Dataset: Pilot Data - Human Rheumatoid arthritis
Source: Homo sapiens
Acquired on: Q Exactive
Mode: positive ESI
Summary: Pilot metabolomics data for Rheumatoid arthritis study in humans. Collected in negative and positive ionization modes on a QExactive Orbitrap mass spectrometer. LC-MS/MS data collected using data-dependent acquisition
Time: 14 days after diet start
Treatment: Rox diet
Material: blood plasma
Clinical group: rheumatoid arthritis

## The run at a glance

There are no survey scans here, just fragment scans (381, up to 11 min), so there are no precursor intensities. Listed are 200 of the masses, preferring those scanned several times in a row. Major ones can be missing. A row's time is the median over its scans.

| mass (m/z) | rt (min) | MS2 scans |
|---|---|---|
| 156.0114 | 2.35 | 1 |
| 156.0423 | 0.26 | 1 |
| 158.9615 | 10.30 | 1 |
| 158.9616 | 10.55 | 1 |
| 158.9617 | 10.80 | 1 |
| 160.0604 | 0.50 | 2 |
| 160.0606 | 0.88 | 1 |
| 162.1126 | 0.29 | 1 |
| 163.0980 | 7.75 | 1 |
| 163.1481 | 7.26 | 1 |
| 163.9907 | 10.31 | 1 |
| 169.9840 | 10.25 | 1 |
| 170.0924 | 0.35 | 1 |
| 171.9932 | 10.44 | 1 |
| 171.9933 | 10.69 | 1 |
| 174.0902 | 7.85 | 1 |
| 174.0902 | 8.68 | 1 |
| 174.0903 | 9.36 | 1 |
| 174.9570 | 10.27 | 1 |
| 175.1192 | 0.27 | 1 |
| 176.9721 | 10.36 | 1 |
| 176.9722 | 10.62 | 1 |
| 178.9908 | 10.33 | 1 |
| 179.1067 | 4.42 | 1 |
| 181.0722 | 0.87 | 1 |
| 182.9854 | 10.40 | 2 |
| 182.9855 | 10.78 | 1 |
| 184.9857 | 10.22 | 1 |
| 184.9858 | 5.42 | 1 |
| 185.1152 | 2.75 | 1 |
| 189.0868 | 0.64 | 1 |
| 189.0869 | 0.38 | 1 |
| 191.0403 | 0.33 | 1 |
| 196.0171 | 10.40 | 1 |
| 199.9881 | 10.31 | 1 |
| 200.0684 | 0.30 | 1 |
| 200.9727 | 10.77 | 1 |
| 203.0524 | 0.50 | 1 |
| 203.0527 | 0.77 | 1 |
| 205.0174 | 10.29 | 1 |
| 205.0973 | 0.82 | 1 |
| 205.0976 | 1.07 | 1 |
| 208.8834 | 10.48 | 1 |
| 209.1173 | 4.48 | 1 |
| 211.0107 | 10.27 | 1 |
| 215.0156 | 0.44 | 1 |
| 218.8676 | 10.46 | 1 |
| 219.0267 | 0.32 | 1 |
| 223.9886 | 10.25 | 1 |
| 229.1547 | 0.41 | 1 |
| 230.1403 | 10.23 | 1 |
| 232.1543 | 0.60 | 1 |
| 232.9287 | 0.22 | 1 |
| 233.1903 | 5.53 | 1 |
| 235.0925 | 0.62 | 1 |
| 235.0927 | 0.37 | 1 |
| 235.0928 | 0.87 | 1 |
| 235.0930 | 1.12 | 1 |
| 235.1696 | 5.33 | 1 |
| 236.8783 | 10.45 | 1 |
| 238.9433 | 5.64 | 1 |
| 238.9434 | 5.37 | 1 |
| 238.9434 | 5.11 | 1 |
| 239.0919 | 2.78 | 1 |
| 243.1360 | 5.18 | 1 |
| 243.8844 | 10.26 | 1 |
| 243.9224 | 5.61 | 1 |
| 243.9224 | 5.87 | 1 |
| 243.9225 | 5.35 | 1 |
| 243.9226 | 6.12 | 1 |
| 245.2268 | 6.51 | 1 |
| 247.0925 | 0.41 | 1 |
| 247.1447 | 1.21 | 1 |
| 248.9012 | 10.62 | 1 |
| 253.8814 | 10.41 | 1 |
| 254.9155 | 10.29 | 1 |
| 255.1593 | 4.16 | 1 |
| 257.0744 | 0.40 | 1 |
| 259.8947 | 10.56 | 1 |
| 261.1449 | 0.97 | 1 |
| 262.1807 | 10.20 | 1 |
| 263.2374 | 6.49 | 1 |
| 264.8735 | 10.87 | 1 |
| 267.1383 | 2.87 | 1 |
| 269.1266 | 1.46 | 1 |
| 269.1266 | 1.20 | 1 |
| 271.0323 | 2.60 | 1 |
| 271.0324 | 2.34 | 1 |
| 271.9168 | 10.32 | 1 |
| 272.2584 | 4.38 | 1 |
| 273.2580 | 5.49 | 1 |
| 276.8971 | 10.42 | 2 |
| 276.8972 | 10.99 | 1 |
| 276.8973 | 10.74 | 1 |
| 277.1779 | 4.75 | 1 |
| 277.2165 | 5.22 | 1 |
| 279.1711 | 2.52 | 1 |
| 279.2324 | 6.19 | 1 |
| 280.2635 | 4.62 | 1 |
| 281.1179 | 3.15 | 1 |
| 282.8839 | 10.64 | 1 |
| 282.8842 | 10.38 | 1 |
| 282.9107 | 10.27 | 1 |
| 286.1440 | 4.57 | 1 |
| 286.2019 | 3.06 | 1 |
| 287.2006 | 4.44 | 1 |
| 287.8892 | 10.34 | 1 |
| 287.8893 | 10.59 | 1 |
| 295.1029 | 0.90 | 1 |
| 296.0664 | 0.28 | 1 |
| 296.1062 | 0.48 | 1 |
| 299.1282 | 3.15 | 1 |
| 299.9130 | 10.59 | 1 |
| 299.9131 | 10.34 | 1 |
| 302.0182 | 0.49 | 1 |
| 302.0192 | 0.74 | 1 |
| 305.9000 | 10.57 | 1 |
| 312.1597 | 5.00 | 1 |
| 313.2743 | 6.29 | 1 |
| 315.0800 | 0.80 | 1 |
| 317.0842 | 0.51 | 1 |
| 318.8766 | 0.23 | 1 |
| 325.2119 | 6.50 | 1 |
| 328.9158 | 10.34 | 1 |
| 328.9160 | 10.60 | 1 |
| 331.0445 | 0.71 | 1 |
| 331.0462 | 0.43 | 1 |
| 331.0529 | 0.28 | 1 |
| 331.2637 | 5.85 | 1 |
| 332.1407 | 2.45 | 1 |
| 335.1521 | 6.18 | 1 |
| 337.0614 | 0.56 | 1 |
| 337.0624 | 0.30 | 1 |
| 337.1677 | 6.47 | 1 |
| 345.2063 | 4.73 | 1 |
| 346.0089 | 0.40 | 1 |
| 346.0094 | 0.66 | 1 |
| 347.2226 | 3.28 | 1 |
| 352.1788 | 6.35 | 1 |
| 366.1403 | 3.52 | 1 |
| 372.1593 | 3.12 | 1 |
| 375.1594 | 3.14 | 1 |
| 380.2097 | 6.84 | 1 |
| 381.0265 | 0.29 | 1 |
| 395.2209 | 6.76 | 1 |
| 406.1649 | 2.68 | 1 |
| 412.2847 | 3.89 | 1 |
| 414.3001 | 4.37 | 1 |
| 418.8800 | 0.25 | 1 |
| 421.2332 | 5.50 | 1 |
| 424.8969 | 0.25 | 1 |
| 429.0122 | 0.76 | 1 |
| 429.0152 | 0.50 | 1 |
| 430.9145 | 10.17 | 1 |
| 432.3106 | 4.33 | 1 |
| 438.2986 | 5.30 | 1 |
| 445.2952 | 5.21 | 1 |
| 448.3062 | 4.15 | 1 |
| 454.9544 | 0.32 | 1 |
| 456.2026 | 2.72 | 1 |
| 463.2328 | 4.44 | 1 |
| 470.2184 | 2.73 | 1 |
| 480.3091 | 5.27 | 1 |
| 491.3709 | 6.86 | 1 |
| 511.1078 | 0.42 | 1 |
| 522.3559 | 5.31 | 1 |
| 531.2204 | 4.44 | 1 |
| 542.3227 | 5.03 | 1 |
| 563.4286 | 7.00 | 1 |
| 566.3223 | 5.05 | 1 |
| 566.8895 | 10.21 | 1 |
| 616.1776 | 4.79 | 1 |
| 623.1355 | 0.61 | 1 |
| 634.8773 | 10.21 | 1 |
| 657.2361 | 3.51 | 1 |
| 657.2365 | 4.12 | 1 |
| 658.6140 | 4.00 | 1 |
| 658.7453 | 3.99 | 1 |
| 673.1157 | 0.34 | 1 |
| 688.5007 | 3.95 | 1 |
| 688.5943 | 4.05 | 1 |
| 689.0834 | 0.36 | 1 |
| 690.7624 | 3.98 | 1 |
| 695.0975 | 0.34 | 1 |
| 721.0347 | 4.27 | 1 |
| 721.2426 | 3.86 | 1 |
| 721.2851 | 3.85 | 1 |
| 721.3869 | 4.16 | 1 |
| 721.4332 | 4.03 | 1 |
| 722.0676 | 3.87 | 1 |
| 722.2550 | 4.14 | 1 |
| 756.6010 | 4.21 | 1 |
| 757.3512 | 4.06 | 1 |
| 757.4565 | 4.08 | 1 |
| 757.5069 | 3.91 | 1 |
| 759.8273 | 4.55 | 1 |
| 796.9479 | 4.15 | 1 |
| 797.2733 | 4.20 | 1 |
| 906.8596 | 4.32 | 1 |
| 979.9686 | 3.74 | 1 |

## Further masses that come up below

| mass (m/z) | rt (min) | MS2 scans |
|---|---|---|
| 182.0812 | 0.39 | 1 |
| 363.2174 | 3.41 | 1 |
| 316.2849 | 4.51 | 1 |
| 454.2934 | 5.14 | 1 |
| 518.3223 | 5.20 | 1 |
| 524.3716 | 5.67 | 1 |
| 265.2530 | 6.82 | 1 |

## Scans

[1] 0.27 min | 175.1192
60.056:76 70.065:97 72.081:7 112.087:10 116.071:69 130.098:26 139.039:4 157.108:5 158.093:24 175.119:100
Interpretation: Arginine, C6H14N4O2, [M+H]+, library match (level 2). SMILES N=C(N)NCCCC(N)C(=O)O. Belongs to Organic acids and derivatives / Carboxylic acids and derivatives.
Peaks:
  175.119 C6H15N4O2+ precursor
  158.093 C6H12N3O2+
  157.108 C6H13N4O+
  130.098 C5H12N3O+
  116.071 C5H10NO2+ (piece *CCCC(N)C(=O)O)
  112.087 C5H10N3+
  72.081 C4H10N+
  70.065 C4H8N+

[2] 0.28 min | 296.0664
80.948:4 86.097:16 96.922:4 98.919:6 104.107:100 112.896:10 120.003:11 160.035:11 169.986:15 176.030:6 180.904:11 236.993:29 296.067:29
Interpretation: Likely Glycero-3-phosphocholine, C[N+](C)(C)CCOP(=O)([O-])OCC(O)CO (C8H20NO6P, [M+K]+).
Chance of each structure for C8H20NO6P [M+K]+:
  Glycero-3-phosphocholine, C[N+](C)(C)CCOP(=O)([O-])OCC(O)CO (0.79)
  other (0.21)
Peaks:
  296.067 C8H20KNO6P+ precursor
  236.993 C5H11KO6P+ (piece *CCOP(=O)([O-])OCC(O)CO)
  104.107 C5H14NO+ choline
  86.097 C5H12N+

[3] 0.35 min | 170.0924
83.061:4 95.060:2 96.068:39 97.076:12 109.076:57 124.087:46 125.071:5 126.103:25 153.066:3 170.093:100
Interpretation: Neutral formula C7H11N3O2 ([M+H]+); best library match 3-methylhistidine, SMILES Cn1cncc1CC(N)C(=O)O. The isomer 1-Methyl-L-histidine (Cn1cnc(CC(N)C(=O)O)c1) fits about as well. Class: Organic acids and derivatives > Carboxylic acids and derivatives.
Peaks:
  170.093 C7H12N3O2+ precursor
  153.066 C7H9N2O2+
  126.103 C6H12N3+
  125.071 C6H9N2O+
  124.087 C6H10N3+
  109.076 C6H9N2+
  97.076 C5H9N2+
  95.060 C5H7N2+
  83.061 C4H7N2+

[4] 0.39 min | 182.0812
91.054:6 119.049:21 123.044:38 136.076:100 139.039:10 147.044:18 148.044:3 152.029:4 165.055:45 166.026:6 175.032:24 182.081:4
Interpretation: Tyrosine, C9H11NO3, [M+H]+, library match (level 2). SMILES NC(Cc1ccc(O)cc1)C(=O)O. (Organic acids and derivatives / Carboxylic acids and derivatives).
Peaks:
  182.081 C9H12NO3+ precursor
  165.055 C9H9O3+
  147.044 C9H7O2+
  136.076 C8H10NO+
  123.044 C7H7O2+
  119.049 C8H7O+
  91.054 C7H7+

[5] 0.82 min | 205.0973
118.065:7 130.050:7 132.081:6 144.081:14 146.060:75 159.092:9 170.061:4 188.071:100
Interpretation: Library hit: Tryptophan; C11H12N2O2; [M+H]+; NC(Cc1c[nH]c2ccccc12)C(=O)O. The spectrum does not separate it from O=C(O)CNCc1c[nH]c2ccccc12. Class: Organoheterocyclic compounds / Indoles and derivatives.
Peaks:
  188.071 C11H10NO2+
  170.061 C11H8NO+
  159.092 C10H11N2+
  146.060 C9H8NO+
  144.081 C10H10N+
  132.081 C9H10N+
  118.065 C8H8N+

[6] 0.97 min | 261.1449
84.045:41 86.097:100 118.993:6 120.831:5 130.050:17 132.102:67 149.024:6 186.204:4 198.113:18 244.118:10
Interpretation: C11H20N2O5, seen as [M+H]+. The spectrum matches gamma-Glutamylleucine, CC(C)CC(N=C(O)CCC(N)C(=O)O)C(=O)O (MSI level 2). No standard was run, so an isomer is possible. Class: Organic acids and derivatives / Carboxylic acids and derivatives.
Peaks:
  244.118 C11H18NO5+
  198.113 C10H16NO3+
  132.102 C6H14NO2+
  130.050 C5H8NO3+
  86.097 C5H12N+
  84.045 C4H6NO+

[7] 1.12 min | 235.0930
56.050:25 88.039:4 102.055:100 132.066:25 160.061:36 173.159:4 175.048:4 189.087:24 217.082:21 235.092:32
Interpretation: Likely Ethylenediaminetriacetic acid, O=C(O)CNCCN(CC(=O)O)CC(=O)O (C8H14N2O6, [M+H]+). Class: Carboxylic acids and derivatives.
Chance of each structure for C8H14N2O6 [M+H]+:
  Ethylenediaminetriacetic acid, O=C(O)CNCCN(CC(=O)O)CC(=O)O (0.71)
  other (0.29)
Peaks:
  235.092 C8H15N2O6+ precursor
  217.082 C8H13N2O5+
  189.087 C7H13N2O4+
  160.061 C6H10NO4+ (piece *CCN(CC(=O)O)CC(=O)O)
  132.066 C5H10NO3+
  102.055 C4H8NO2+ (piece *CCNCC(=O)O)
  56.050 C3H6N+

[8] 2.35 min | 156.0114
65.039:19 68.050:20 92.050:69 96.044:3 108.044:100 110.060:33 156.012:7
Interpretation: [M+H-H2O]+ of C6H7NO3S: Sulfanilic acid, Nc1ccc(S(=O)(=O)O)cc1. Class: Benzene and substituted derivatives.
Chance of each structure for C6H7NO3S [M+H-H2O]+:
  Sulfanilic acid, Nc1ccc(S(=O)(=O)O)cc1 (0.99)
  other (0.01)
Peaks:
  156.012 C6H6NO2S+ precursor
  108.044 C6H6NO+
  92.050 C6H6N+ (piece *c1ccc(N)cc1)
  68.050 C4H6N+
  65.039 C5H5+

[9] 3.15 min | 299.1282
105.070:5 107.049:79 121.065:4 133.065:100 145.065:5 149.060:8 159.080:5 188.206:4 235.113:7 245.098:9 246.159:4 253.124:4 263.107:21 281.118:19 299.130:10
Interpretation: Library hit: Enterolactone; C18H18O4; [M+H]+; O=C1OCC(Cc2cccc(O)c2)C1Cc1cccc(O)c1. A positional isomer or stereoisomer could give the same spectrum. Compound class: Lignans, neolignans and related compounds / Furanoid lignans.
Peaks:
  299.130 C18H19O4+ precursor
  281.118 C18H17O3+
  263.107 C18H15O2+
  235.113 C17H15O+
  159.080 C11H11O+
  149.060 C9H9O2+
  145.065 C10H9O+
  133.065 C9H9O+
  121.065 C8H9O+
  107.049 C7H7O+ (piece *Cc1cccc(O)c1)
  105.070 C8H9+

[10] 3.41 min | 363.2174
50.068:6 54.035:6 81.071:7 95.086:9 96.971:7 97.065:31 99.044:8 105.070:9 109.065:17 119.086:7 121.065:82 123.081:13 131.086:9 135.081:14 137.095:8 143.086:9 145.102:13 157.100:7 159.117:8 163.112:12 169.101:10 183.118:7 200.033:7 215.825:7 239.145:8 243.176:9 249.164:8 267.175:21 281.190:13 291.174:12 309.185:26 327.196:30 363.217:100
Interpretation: Level 3: C21H30O5 | [M+H]+ | Hydrocortisone or isomer | CC12CCC(=O)C=C1CCC1C2C(O)CC2(C)C1CCC2(O)C(=O)CO. (Lipids and lipid-like molecules / Steroids and steroid derivatives).
Peaks:
  363.217 C21H31O5+ precursor
  327.196 C21H27O3+
  309.185 C21H25O2+
  291.174 C21H23O+
  281.190 C20H25O+
  267.175 C19H23O+
  249.164 C19H21+
  183.118 C14H15+
  169.101 C13H13+
  163.112 C11H15O+
  159.117 C12H15+
  145.102 C11H13+
  143.086 C11H11+
  135.081 C9H11O+
  131.086 C10H11+
  123.081 C8H11O+
  121.065 C8H9O+
  119.086 C9H11+
  109.065 C7H9O+
  105.070 C8H9+
  97.065 C6H9O+
  81.071 C6H9+

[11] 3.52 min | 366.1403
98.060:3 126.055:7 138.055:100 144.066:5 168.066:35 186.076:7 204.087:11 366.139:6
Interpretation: [M+H-H2O]+ of Gal.beta.1-4GlcNAc (C14H25NO11); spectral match. CC(=O)NC1C(O)OC(CO)C(OC2OC(CO)C(O)C(O)C2O)C1O Alternative with the same formula: Glycan Lacto-N-biose (CC(=O)NC1C(O)OC(CO)C(O)C1OC1OC(CO)C(O)C(O)C1O). Compound class: Organic oxygen compounds > Organooxygen compounds.
Peaks:
  366.139 C14H24NO10+ precursor
  204.087 C8H14NO5+
  186.076 C8H12NO4+
  168.066 C8H10NO3+
  144.066 C6H10NO3+
  138.055 C7H8NO2+
  126.055 C6H8NO2+

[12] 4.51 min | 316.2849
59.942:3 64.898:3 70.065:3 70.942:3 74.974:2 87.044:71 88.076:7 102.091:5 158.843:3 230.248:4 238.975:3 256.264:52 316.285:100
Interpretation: Tentatively 2-[dodecyl(2-hydroxyethyl)amino]ethyl acetate, CCCCCCCCCCCCN(CCO)CCOC(C)=O or a related isomer (C18H37NO3, [M+H]+).
Peaks:
  316.285 C18H38NO3+ precursor
  256.264 C16H34NO+
  230.248 C14H32NO+
  102.091 C5H12NO+
  88.076 C4H10NO+
  87.044 C4H7O2+
  70.065 C4H8N+

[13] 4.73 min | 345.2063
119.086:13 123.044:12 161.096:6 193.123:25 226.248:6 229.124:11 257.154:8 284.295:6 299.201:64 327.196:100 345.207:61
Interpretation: [M+H]+ of C21H28O4; best candidate, uncertain: 11-Nor-9-carboxy-.DELTA.9-THC, CCCCCc1cc(O)c2c(c1)OC(C)(C)C1CCC(C(=O)O)=CC21. Class: Benzopyrans.
Chance of each structure for C21H28O4 [M+H]+:
  11-Nor-9-carboxy-.DELTA.9-THC, CCCCCc1cc(O)c2c(c1)OC(C)(C)C1CCC(C(=O)O)=CC21 (0.62)
  C=C(C)C1CCC(C(=O)O)=CC1c1c(O)cc(CCCCC)cc1O (0.08)
  other (0.30)
Peaks:
  345.207 C21H29O4+ precursor
  327.196 C21H27O3+
  299.201 C20H27O2+
  257.154 C17H21O2+
  229.124 C15H17O2+
  193.123 C12H17O2+
  161.096 C11H13O+
  123.044 C7H7O2+
  119.086 C9H11+

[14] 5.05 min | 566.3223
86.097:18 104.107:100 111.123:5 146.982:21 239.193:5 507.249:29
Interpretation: Tentatively the lipid LPC 20:4 (C28H50NO7P, [M+Na]+).
Peaks:
  507.249 C25H41NaO7P+
  146.982 C2H5NaO4P+
  104.107 C5H14NO+
  86.097 C5H12N+

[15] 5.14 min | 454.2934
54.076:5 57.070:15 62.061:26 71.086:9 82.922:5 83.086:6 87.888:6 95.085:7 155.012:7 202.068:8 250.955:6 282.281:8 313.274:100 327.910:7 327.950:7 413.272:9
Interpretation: Fragments are those of a lysophosphatidylethanolamine. Mass fits LPE 16:0, C21H44NO7P, as [M+H]+. The spectrum gives chain length, not branching or attachment site.
Peaks:
  313.274 C19H37O3+
  155.012 C3H8O5P+
  95.085 C7H11+
  83.086 C6H11+
  71.086 C5H11+
  62.061 C2H8NO+
  57.070 C4H9+

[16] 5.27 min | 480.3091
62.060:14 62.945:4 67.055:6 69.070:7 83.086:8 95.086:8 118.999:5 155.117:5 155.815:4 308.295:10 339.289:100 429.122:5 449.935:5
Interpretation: LPE 18:1, C23H46NO7P, [M+H]+; lysophosphatidylethanolamine by its class-specific fragments.
Peaks:
  339.289 C21H39O3+
  308.295 C20H38NO+
  95.086 C7H11+
  83.086 C6H11+
  69.070 C5H9+
  67.055 C5H7+
  62.060 C2H8NO+

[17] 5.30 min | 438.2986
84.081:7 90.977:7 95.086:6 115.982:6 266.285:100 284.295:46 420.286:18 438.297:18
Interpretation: C21H44NO6P, seen as [M+H]+: LPE O-16:1. Double-bond position and branching are not determined. Belongs to ether lysophosphatidylethanolamine.
Peaks:
  438.297 C21H45NO6P+ precursor
  284.295 C18H38NO+
  266.285 C18H36N+
  95.086 C7H11+
  84.081 C5H10N+

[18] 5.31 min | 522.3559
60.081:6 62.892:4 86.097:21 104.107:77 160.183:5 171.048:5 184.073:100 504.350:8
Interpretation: lysophosphatidylcholine; LPC 18:1; C26H52NO7P; [M+H]+.
Peaks:
  184.073 C5H15NO4P+
  104.107 C5H14NO+
  86.097 C5H12N+
  60.081 C3H10N+

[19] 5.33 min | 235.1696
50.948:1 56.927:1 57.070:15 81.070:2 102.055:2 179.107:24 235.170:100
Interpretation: Likely 3,5-Ditert-butyl-4-hydroxybenzaldehyde, CC(C)(C)c1cc(C=O)cc(C(C)(C)C)c1O (C15H22O2, [M+H]+).
Chance of each structure for C15H22O2 [M+H]+:
  3,5-Ditert-butyl-4-hydroxybenzaldehyde, CC(C)(C)c1cc(C=O)cc(C(C)(C)C)c1O (0.87)
  3,5-Di-tert-butylsalicylaldehyde, CC(C)(C)c1cc(C=O)c(O)c(C(C)(C)C)c1 (0.06)
  other (0.07)
Peaks:
  235.170 C15H23O2+ precursor
  179.107 C11H15O2+ (piece *c1cc(C=O)cc(C(C)(C)C)c1O)
  81.070 C6H9+
  57.070 C4H9+ (piece *C(C)(C)C)

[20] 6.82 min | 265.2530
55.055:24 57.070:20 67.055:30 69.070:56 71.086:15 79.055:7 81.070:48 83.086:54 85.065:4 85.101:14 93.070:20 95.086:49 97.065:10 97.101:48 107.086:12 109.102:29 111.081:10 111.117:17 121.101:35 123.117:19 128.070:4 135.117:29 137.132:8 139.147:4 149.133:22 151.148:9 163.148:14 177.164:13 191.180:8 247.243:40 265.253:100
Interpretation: C18H34O2, seen as [M+H-H2O]+: FA 18:1. Double-bond position and branching are not determined. Compound class: fatty acid.
Peaks:
  265.253 C18H33O+ precursor
  247.243 C18H31+
  191.180 C14H23+
  177.164 C13H21+
  163.148 C12H19+
  151.148 C11H19+
  149.133 C11H17+
  137.132 C10H17+
  135.117 C10H15+
  123.117 C9H15+
  121.101 C9H13+
  111.117 C8H15+
  111.081 C7H11O+
  109.102 C8H13+
  107.086 C8H11+
  97.101 C7H13+
  97.065 C6H9O+
  95.086 C7H11+
  93.070 C7H9+
  85.101 C6H13+
  85.065 C5H9O+
  83.086 C6H11+
  81.070 C6H9+
  79.055 C6H7+
  71.086 C5H11+
  69.070 C5H9+
  67.055 C5H7+
  57.070 C4H9+
  55.055 C4H7+

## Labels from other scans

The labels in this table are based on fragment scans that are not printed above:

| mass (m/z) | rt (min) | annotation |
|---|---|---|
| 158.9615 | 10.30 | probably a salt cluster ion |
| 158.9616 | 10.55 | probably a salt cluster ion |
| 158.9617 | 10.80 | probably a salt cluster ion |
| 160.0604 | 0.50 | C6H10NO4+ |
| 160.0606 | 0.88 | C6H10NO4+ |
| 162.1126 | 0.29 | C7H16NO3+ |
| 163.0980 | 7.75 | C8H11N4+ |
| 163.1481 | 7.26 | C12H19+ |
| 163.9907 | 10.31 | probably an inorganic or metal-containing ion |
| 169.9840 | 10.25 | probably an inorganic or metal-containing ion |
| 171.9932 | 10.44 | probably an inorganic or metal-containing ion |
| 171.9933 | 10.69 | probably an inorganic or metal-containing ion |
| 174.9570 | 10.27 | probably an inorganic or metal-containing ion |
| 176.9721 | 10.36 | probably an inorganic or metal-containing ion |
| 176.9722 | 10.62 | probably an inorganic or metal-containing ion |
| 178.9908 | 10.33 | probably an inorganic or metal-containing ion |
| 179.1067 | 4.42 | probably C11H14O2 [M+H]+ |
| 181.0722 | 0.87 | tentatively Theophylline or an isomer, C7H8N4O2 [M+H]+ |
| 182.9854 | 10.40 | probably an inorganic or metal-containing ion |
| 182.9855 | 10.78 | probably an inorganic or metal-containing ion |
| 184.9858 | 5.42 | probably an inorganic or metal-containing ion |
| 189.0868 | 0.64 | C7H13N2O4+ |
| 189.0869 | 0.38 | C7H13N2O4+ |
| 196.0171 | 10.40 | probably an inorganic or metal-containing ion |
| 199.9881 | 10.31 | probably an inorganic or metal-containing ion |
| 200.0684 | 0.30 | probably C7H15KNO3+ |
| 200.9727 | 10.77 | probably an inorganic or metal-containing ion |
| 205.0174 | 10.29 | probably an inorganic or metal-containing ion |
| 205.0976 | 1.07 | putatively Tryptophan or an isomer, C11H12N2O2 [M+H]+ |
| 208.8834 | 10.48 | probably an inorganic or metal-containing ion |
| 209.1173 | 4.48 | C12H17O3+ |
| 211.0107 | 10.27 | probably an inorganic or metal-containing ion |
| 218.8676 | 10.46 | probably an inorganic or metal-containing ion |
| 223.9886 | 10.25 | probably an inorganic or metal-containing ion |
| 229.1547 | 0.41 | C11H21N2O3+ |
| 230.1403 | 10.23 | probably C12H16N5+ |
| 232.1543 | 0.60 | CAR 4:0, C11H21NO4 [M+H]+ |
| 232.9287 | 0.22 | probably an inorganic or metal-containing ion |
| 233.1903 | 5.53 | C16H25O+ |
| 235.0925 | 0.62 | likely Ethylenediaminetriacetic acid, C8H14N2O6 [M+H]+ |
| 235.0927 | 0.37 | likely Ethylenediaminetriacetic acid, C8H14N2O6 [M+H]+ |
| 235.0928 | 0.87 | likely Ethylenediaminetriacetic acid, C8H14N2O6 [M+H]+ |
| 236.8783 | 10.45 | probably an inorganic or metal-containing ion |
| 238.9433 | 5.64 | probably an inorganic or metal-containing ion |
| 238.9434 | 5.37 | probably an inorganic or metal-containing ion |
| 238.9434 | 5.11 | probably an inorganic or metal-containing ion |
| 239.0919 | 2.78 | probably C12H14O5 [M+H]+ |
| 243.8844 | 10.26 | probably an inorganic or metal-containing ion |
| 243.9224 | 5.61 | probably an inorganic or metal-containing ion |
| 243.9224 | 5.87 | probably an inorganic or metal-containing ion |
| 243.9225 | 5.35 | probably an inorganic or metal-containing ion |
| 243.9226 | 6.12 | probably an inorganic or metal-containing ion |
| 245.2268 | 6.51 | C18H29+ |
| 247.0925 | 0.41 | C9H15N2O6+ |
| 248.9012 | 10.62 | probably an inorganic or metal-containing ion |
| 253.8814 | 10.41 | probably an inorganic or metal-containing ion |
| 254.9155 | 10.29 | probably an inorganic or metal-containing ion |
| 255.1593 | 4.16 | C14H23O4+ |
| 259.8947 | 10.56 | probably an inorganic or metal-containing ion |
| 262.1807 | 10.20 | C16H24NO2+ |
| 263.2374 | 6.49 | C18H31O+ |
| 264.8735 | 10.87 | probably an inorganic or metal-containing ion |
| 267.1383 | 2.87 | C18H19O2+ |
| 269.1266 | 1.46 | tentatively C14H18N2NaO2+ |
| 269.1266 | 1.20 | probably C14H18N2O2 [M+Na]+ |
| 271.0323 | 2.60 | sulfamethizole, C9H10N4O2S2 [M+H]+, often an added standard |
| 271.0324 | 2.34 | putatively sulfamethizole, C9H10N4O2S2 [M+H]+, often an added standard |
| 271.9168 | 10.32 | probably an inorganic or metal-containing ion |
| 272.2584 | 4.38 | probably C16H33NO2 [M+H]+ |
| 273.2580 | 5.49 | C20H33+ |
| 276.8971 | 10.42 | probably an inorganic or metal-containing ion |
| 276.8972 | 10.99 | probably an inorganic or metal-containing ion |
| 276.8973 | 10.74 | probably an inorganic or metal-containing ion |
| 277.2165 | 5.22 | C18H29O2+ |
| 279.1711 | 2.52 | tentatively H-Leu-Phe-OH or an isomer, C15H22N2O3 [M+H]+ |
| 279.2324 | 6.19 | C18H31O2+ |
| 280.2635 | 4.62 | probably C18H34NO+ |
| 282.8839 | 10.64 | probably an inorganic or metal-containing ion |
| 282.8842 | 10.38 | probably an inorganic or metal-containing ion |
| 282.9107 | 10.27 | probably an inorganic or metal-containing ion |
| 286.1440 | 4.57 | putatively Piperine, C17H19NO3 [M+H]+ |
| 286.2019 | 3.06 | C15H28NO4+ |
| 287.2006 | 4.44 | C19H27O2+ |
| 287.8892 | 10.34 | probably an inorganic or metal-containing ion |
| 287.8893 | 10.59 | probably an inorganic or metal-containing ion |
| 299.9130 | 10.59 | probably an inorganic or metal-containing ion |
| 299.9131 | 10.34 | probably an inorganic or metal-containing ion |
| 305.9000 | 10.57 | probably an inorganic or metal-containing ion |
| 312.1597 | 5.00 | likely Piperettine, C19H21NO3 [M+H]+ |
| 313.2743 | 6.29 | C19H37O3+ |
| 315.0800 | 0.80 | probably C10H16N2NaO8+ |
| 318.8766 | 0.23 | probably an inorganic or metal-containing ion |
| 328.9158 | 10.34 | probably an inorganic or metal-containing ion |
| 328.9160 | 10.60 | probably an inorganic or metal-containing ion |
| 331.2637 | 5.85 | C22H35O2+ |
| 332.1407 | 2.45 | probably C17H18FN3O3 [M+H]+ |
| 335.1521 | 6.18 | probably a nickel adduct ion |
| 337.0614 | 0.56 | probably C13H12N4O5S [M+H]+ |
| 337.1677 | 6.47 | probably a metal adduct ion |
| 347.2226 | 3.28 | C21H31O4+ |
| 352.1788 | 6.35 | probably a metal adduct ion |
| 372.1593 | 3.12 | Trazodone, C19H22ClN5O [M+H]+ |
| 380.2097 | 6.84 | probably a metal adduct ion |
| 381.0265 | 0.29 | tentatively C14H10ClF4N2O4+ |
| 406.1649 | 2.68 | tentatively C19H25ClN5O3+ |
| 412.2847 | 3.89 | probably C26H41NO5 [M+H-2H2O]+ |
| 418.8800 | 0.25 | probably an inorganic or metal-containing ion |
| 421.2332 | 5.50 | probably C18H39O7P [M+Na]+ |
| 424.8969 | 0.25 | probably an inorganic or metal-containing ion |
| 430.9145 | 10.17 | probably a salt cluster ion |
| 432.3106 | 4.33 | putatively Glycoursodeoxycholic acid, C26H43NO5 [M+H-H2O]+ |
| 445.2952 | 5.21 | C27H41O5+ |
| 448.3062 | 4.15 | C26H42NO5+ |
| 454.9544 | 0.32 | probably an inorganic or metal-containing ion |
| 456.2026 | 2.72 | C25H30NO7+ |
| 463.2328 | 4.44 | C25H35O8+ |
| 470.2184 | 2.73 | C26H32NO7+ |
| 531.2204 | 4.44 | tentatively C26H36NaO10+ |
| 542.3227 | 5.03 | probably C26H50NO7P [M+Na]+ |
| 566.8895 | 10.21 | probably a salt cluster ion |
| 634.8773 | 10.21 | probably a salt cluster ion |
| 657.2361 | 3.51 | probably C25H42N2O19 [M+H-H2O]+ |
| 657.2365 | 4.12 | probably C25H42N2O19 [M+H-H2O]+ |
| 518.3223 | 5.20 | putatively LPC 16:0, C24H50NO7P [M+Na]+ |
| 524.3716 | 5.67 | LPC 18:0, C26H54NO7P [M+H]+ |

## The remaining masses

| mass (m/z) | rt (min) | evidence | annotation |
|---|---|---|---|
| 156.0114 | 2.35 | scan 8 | Sulfanilic acid, C6H7NO3S [M+H-H2O]+, usually a lab contaminant |
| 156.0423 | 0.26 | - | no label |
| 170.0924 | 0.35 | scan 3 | putatively 3-methylhistidine or an isomer, C7H11N3O2 [M+H]+ |
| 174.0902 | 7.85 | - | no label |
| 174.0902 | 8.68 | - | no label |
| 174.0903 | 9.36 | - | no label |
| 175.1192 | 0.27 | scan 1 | putatively Arginine, C6H14N4O2 [M+H]+ |
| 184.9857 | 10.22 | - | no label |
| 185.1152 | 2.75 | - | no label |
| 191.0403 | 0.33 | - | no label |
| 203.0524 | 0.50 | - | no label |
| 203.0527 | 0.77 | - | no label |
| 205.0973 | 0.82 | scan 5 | putatively Tryptophan or an isomer, C11H12N2O2 [M+H]+ |
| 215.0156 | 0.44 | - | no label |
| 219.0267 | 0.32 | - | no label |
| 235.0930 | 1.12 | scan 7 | likely Ethylenediaminetriacetic acid, C8H14N2O6 [M+H]+ |
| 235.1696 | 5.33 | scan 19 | likely 3,5-Ditert-butyl-4-hydroxybenzaldehyde, C15H22O2 [M+H]+, usually a lab contaminant |
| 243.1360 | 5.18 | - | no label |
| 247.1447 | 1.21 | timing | probably [M+H]+ of the molecule that gives 269.1266 (C14H18N2O2) |
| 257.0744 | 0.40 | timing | probably [M+Na]+ of the molecule that gives 235.0927 (likely Ethylenediaminetriacetic acid) |
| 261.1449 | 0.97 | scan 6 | putatively gamma-Glutamylleucine or an isomer, C11H20N2O5 [M+H]+ |
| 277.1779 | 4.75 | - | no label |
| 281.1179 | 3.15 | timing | probably [M+H-H2O]+ of the molecule that gives 299.1282 (putatively Enterolactone) |
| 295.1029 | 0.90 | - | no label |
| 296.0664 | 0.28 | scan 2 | likely Glycero-3-phosphocholine, C8H20NO6P [M+K]+ |
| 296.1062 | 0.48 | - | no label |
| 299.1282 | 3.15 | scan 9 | putatively Enterolactone, C18H18O4 [M+H]+ |
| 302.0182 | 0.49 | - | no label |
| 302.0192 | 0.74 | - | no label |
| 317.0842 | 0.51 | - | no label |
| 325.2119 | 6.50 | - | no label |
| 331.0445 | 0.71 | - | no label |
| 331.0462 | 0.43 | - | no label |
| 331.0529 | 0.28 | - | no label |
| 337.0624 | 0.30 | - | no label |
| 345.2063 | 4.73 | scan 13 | tentatively 11-Nor-9-carboxy-.DELTA.9-THC, C21H28O4 [M+H]+ |
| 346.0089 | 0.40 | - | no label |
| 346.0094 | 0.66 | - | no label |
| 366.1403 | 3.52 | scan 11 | putatively Gal.beta.1-4GlcNAc or an isomer, C14H25NO11 [M+H-H2O]+ |
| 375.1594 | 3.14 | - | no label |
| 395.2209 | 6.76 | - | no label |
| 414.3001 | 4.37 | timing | probably [M+H-2H2O]+ of the molecule that gives 432.3106 (putatively Glycoursodeoxycholic acid) |
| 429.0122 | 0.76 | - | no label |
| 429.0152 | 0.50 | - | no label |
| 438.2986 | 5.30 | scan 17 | putatively LPE O-16:1, C21H44NO6P [M+H]+ |
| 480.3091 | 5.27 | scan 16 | LPE 18:1, C23H46NO7P [M+H]+ |
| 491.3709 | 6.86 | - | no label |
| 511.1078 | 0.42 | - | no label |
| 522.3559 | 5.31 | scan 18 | LPC 18:1, C26H52NO7P [M+H]+ |
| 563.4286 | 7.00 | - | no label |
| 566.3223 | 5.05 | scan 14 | tentatively LPC 20:4, C28H50NO7P [M+Na]+ |
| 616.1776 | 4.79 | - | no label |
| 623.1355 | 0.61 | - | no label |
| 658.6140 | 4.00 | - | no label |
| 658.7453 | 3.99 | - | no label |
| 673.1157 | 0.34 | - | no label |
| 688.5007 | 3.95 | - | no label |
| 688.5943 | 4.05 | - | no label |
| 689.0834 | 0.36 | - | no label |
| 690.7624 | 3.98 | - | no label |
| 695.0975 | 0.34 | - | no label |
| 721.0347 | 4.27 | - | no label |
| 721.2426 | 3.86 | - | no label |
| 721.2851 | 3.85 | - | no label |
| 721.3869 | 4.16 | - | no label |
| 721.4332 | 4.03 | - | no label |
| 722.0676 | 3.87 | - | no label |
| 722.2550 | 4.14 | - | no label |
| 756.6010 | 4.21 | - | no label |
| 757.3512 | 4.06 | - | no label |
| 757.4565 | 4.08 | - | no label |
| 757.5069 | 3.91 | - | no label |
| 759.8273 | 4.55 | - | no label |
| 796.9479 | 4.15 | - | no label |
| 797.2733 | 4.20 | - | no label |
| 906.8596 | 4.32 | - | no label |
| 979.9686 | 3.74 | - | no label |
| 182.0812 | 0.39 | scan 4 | putatively Tyrosine, C9H11NO3 [M+H]+ |
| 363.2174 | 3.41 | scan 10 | tentatively Hydrocortisone or an isomer, C21H30O5 [M+H]+ |
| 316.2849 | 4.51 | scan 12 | tentatively 2-[dodecyl(2-hydroxyethyl)amino]ethyl acetate or an isomer, C18H37NO3 [M+H]+, usually a lab contaminant |
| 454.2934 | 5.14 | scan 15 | LPE 16:0, C21H44NO7P [M+H]+ |
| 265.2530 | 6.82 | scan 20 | putatively FA 18:1, C18H34O2 [M+H-H2O]+ |

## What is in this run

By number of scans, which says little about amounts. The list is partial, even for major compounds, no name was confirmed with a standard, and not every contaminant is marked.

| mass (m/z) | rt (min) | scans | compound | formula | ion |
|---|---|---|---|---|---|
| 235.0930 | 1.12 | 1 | likely Ethylenediaminetriacetic acid | C8H14N2O6 | [M+H]+ |
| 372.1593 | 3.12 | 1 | Trazodone | C19H22ClN5O | [M+H]+ |
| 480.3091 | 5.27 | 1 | LPE 18:1 | C23H46NO7P | [M+H]+ |
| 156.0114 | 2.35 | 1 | Sulfanilic acid, usually a lab contaminant | C6H7NO3S | [M+H-H2O]+ |
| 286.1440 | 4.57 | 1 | putatively Piperine | C17H19NO3 | [M+H]+ |
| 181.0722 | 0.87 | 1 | tentatively Theophylline or an isomer | C7H8N4O2 | [M+H]+ |
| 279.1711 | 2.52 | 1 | tentatively H-Leu-Phe-OH or an isomer | C15H22N2O3 | [M+H]+ |
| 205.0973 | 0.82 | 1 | putatively Tryptophan or an isomer | C11H12N2O2 | [M+H]+ |
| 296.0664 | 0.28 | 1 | likely Glycero-3-phosphocholine | C8H20NO6P | [M+K]+ |
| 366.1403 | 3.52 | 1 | putatively Gal.beta.1-4GlcNAc or an isomer | C14H25NO11 | [M+H-H2O]+ |
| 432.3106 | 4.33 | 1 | putatively Glycoursodeoxycholic acid | C26H43NO5 | [M+H-H2O]+ |
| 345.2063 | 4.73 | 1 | tentatively 11-Nor-9-carboxy-.DELTA.9-THC | C21H28O4 | [M+H]+ |
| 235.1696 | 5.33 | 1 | likely 3,5-Ditert-butyl-4-hydroxybenzaldehyde, usually a lab contaminant | C15H22O2 | [M+H]+ |
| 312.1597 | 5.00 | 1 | likely Piperettine | C19H21NO3 | [M+H]+ |
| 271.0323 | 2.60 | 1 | sulfamethizole, often an added standard | C9H10N4O2S2 | [M+H]+ |
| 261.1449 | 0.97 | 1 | putatively gamma-Glutamylleucine or an isomer | C11H20N2O5 | [M+H]+ |
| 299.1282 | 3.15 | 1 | putatively Enterolactone | C18H18O4 | [M+H]+ |
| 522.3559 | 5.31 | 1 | LPC 18:1 | C26H52NO7P | [M+H]+ |
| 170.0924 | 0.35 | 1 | putatively 3-methylhistidine or an isomer | C7H11N3O2 | [M+H]+ |
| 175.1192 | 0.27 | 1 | putatively Arginine | C6H14N4O2 | [M+H]+ |
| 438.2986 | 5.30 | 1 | putatively LPE O-16:1 | C21H44NO6P | [M+H]+ |
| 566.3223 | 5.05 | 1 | tentatively LPC 20:4 | C28H50NO7P | [M+Na]+ |
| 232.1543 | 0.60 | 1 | CAR 4:0 | C11H21NO4 | [M+H]+ |
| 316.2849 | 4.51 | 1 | tentatively 2-[dodecyl(2-hydroxyethyl)amino]ethyl acetate or an isomer, usually a lab contaminant | C18H37NO3 | [M+H]+ |
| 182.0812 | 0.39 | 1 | putatively Tyrosine | C9H11NO3 | [M+H]+ |
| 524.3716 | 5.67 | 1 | LPC 18:0 | C26H54NO7P | [M+H]+ |
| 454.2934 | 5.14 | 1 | LPE 16:0 | C21H44NO7P | [M+H]+ |
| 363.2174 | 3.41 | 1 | tentatively Hydrocortisone or an isomer | C21H30O5 | [M+H]+ |
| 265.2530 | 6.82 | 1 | putatively FA 18:1 | C18H34O2 | [M+H-H2O]+ |
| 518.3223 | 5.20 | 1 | putatively LPC 16:0 | C24H50NO7P | [M+Na]+ |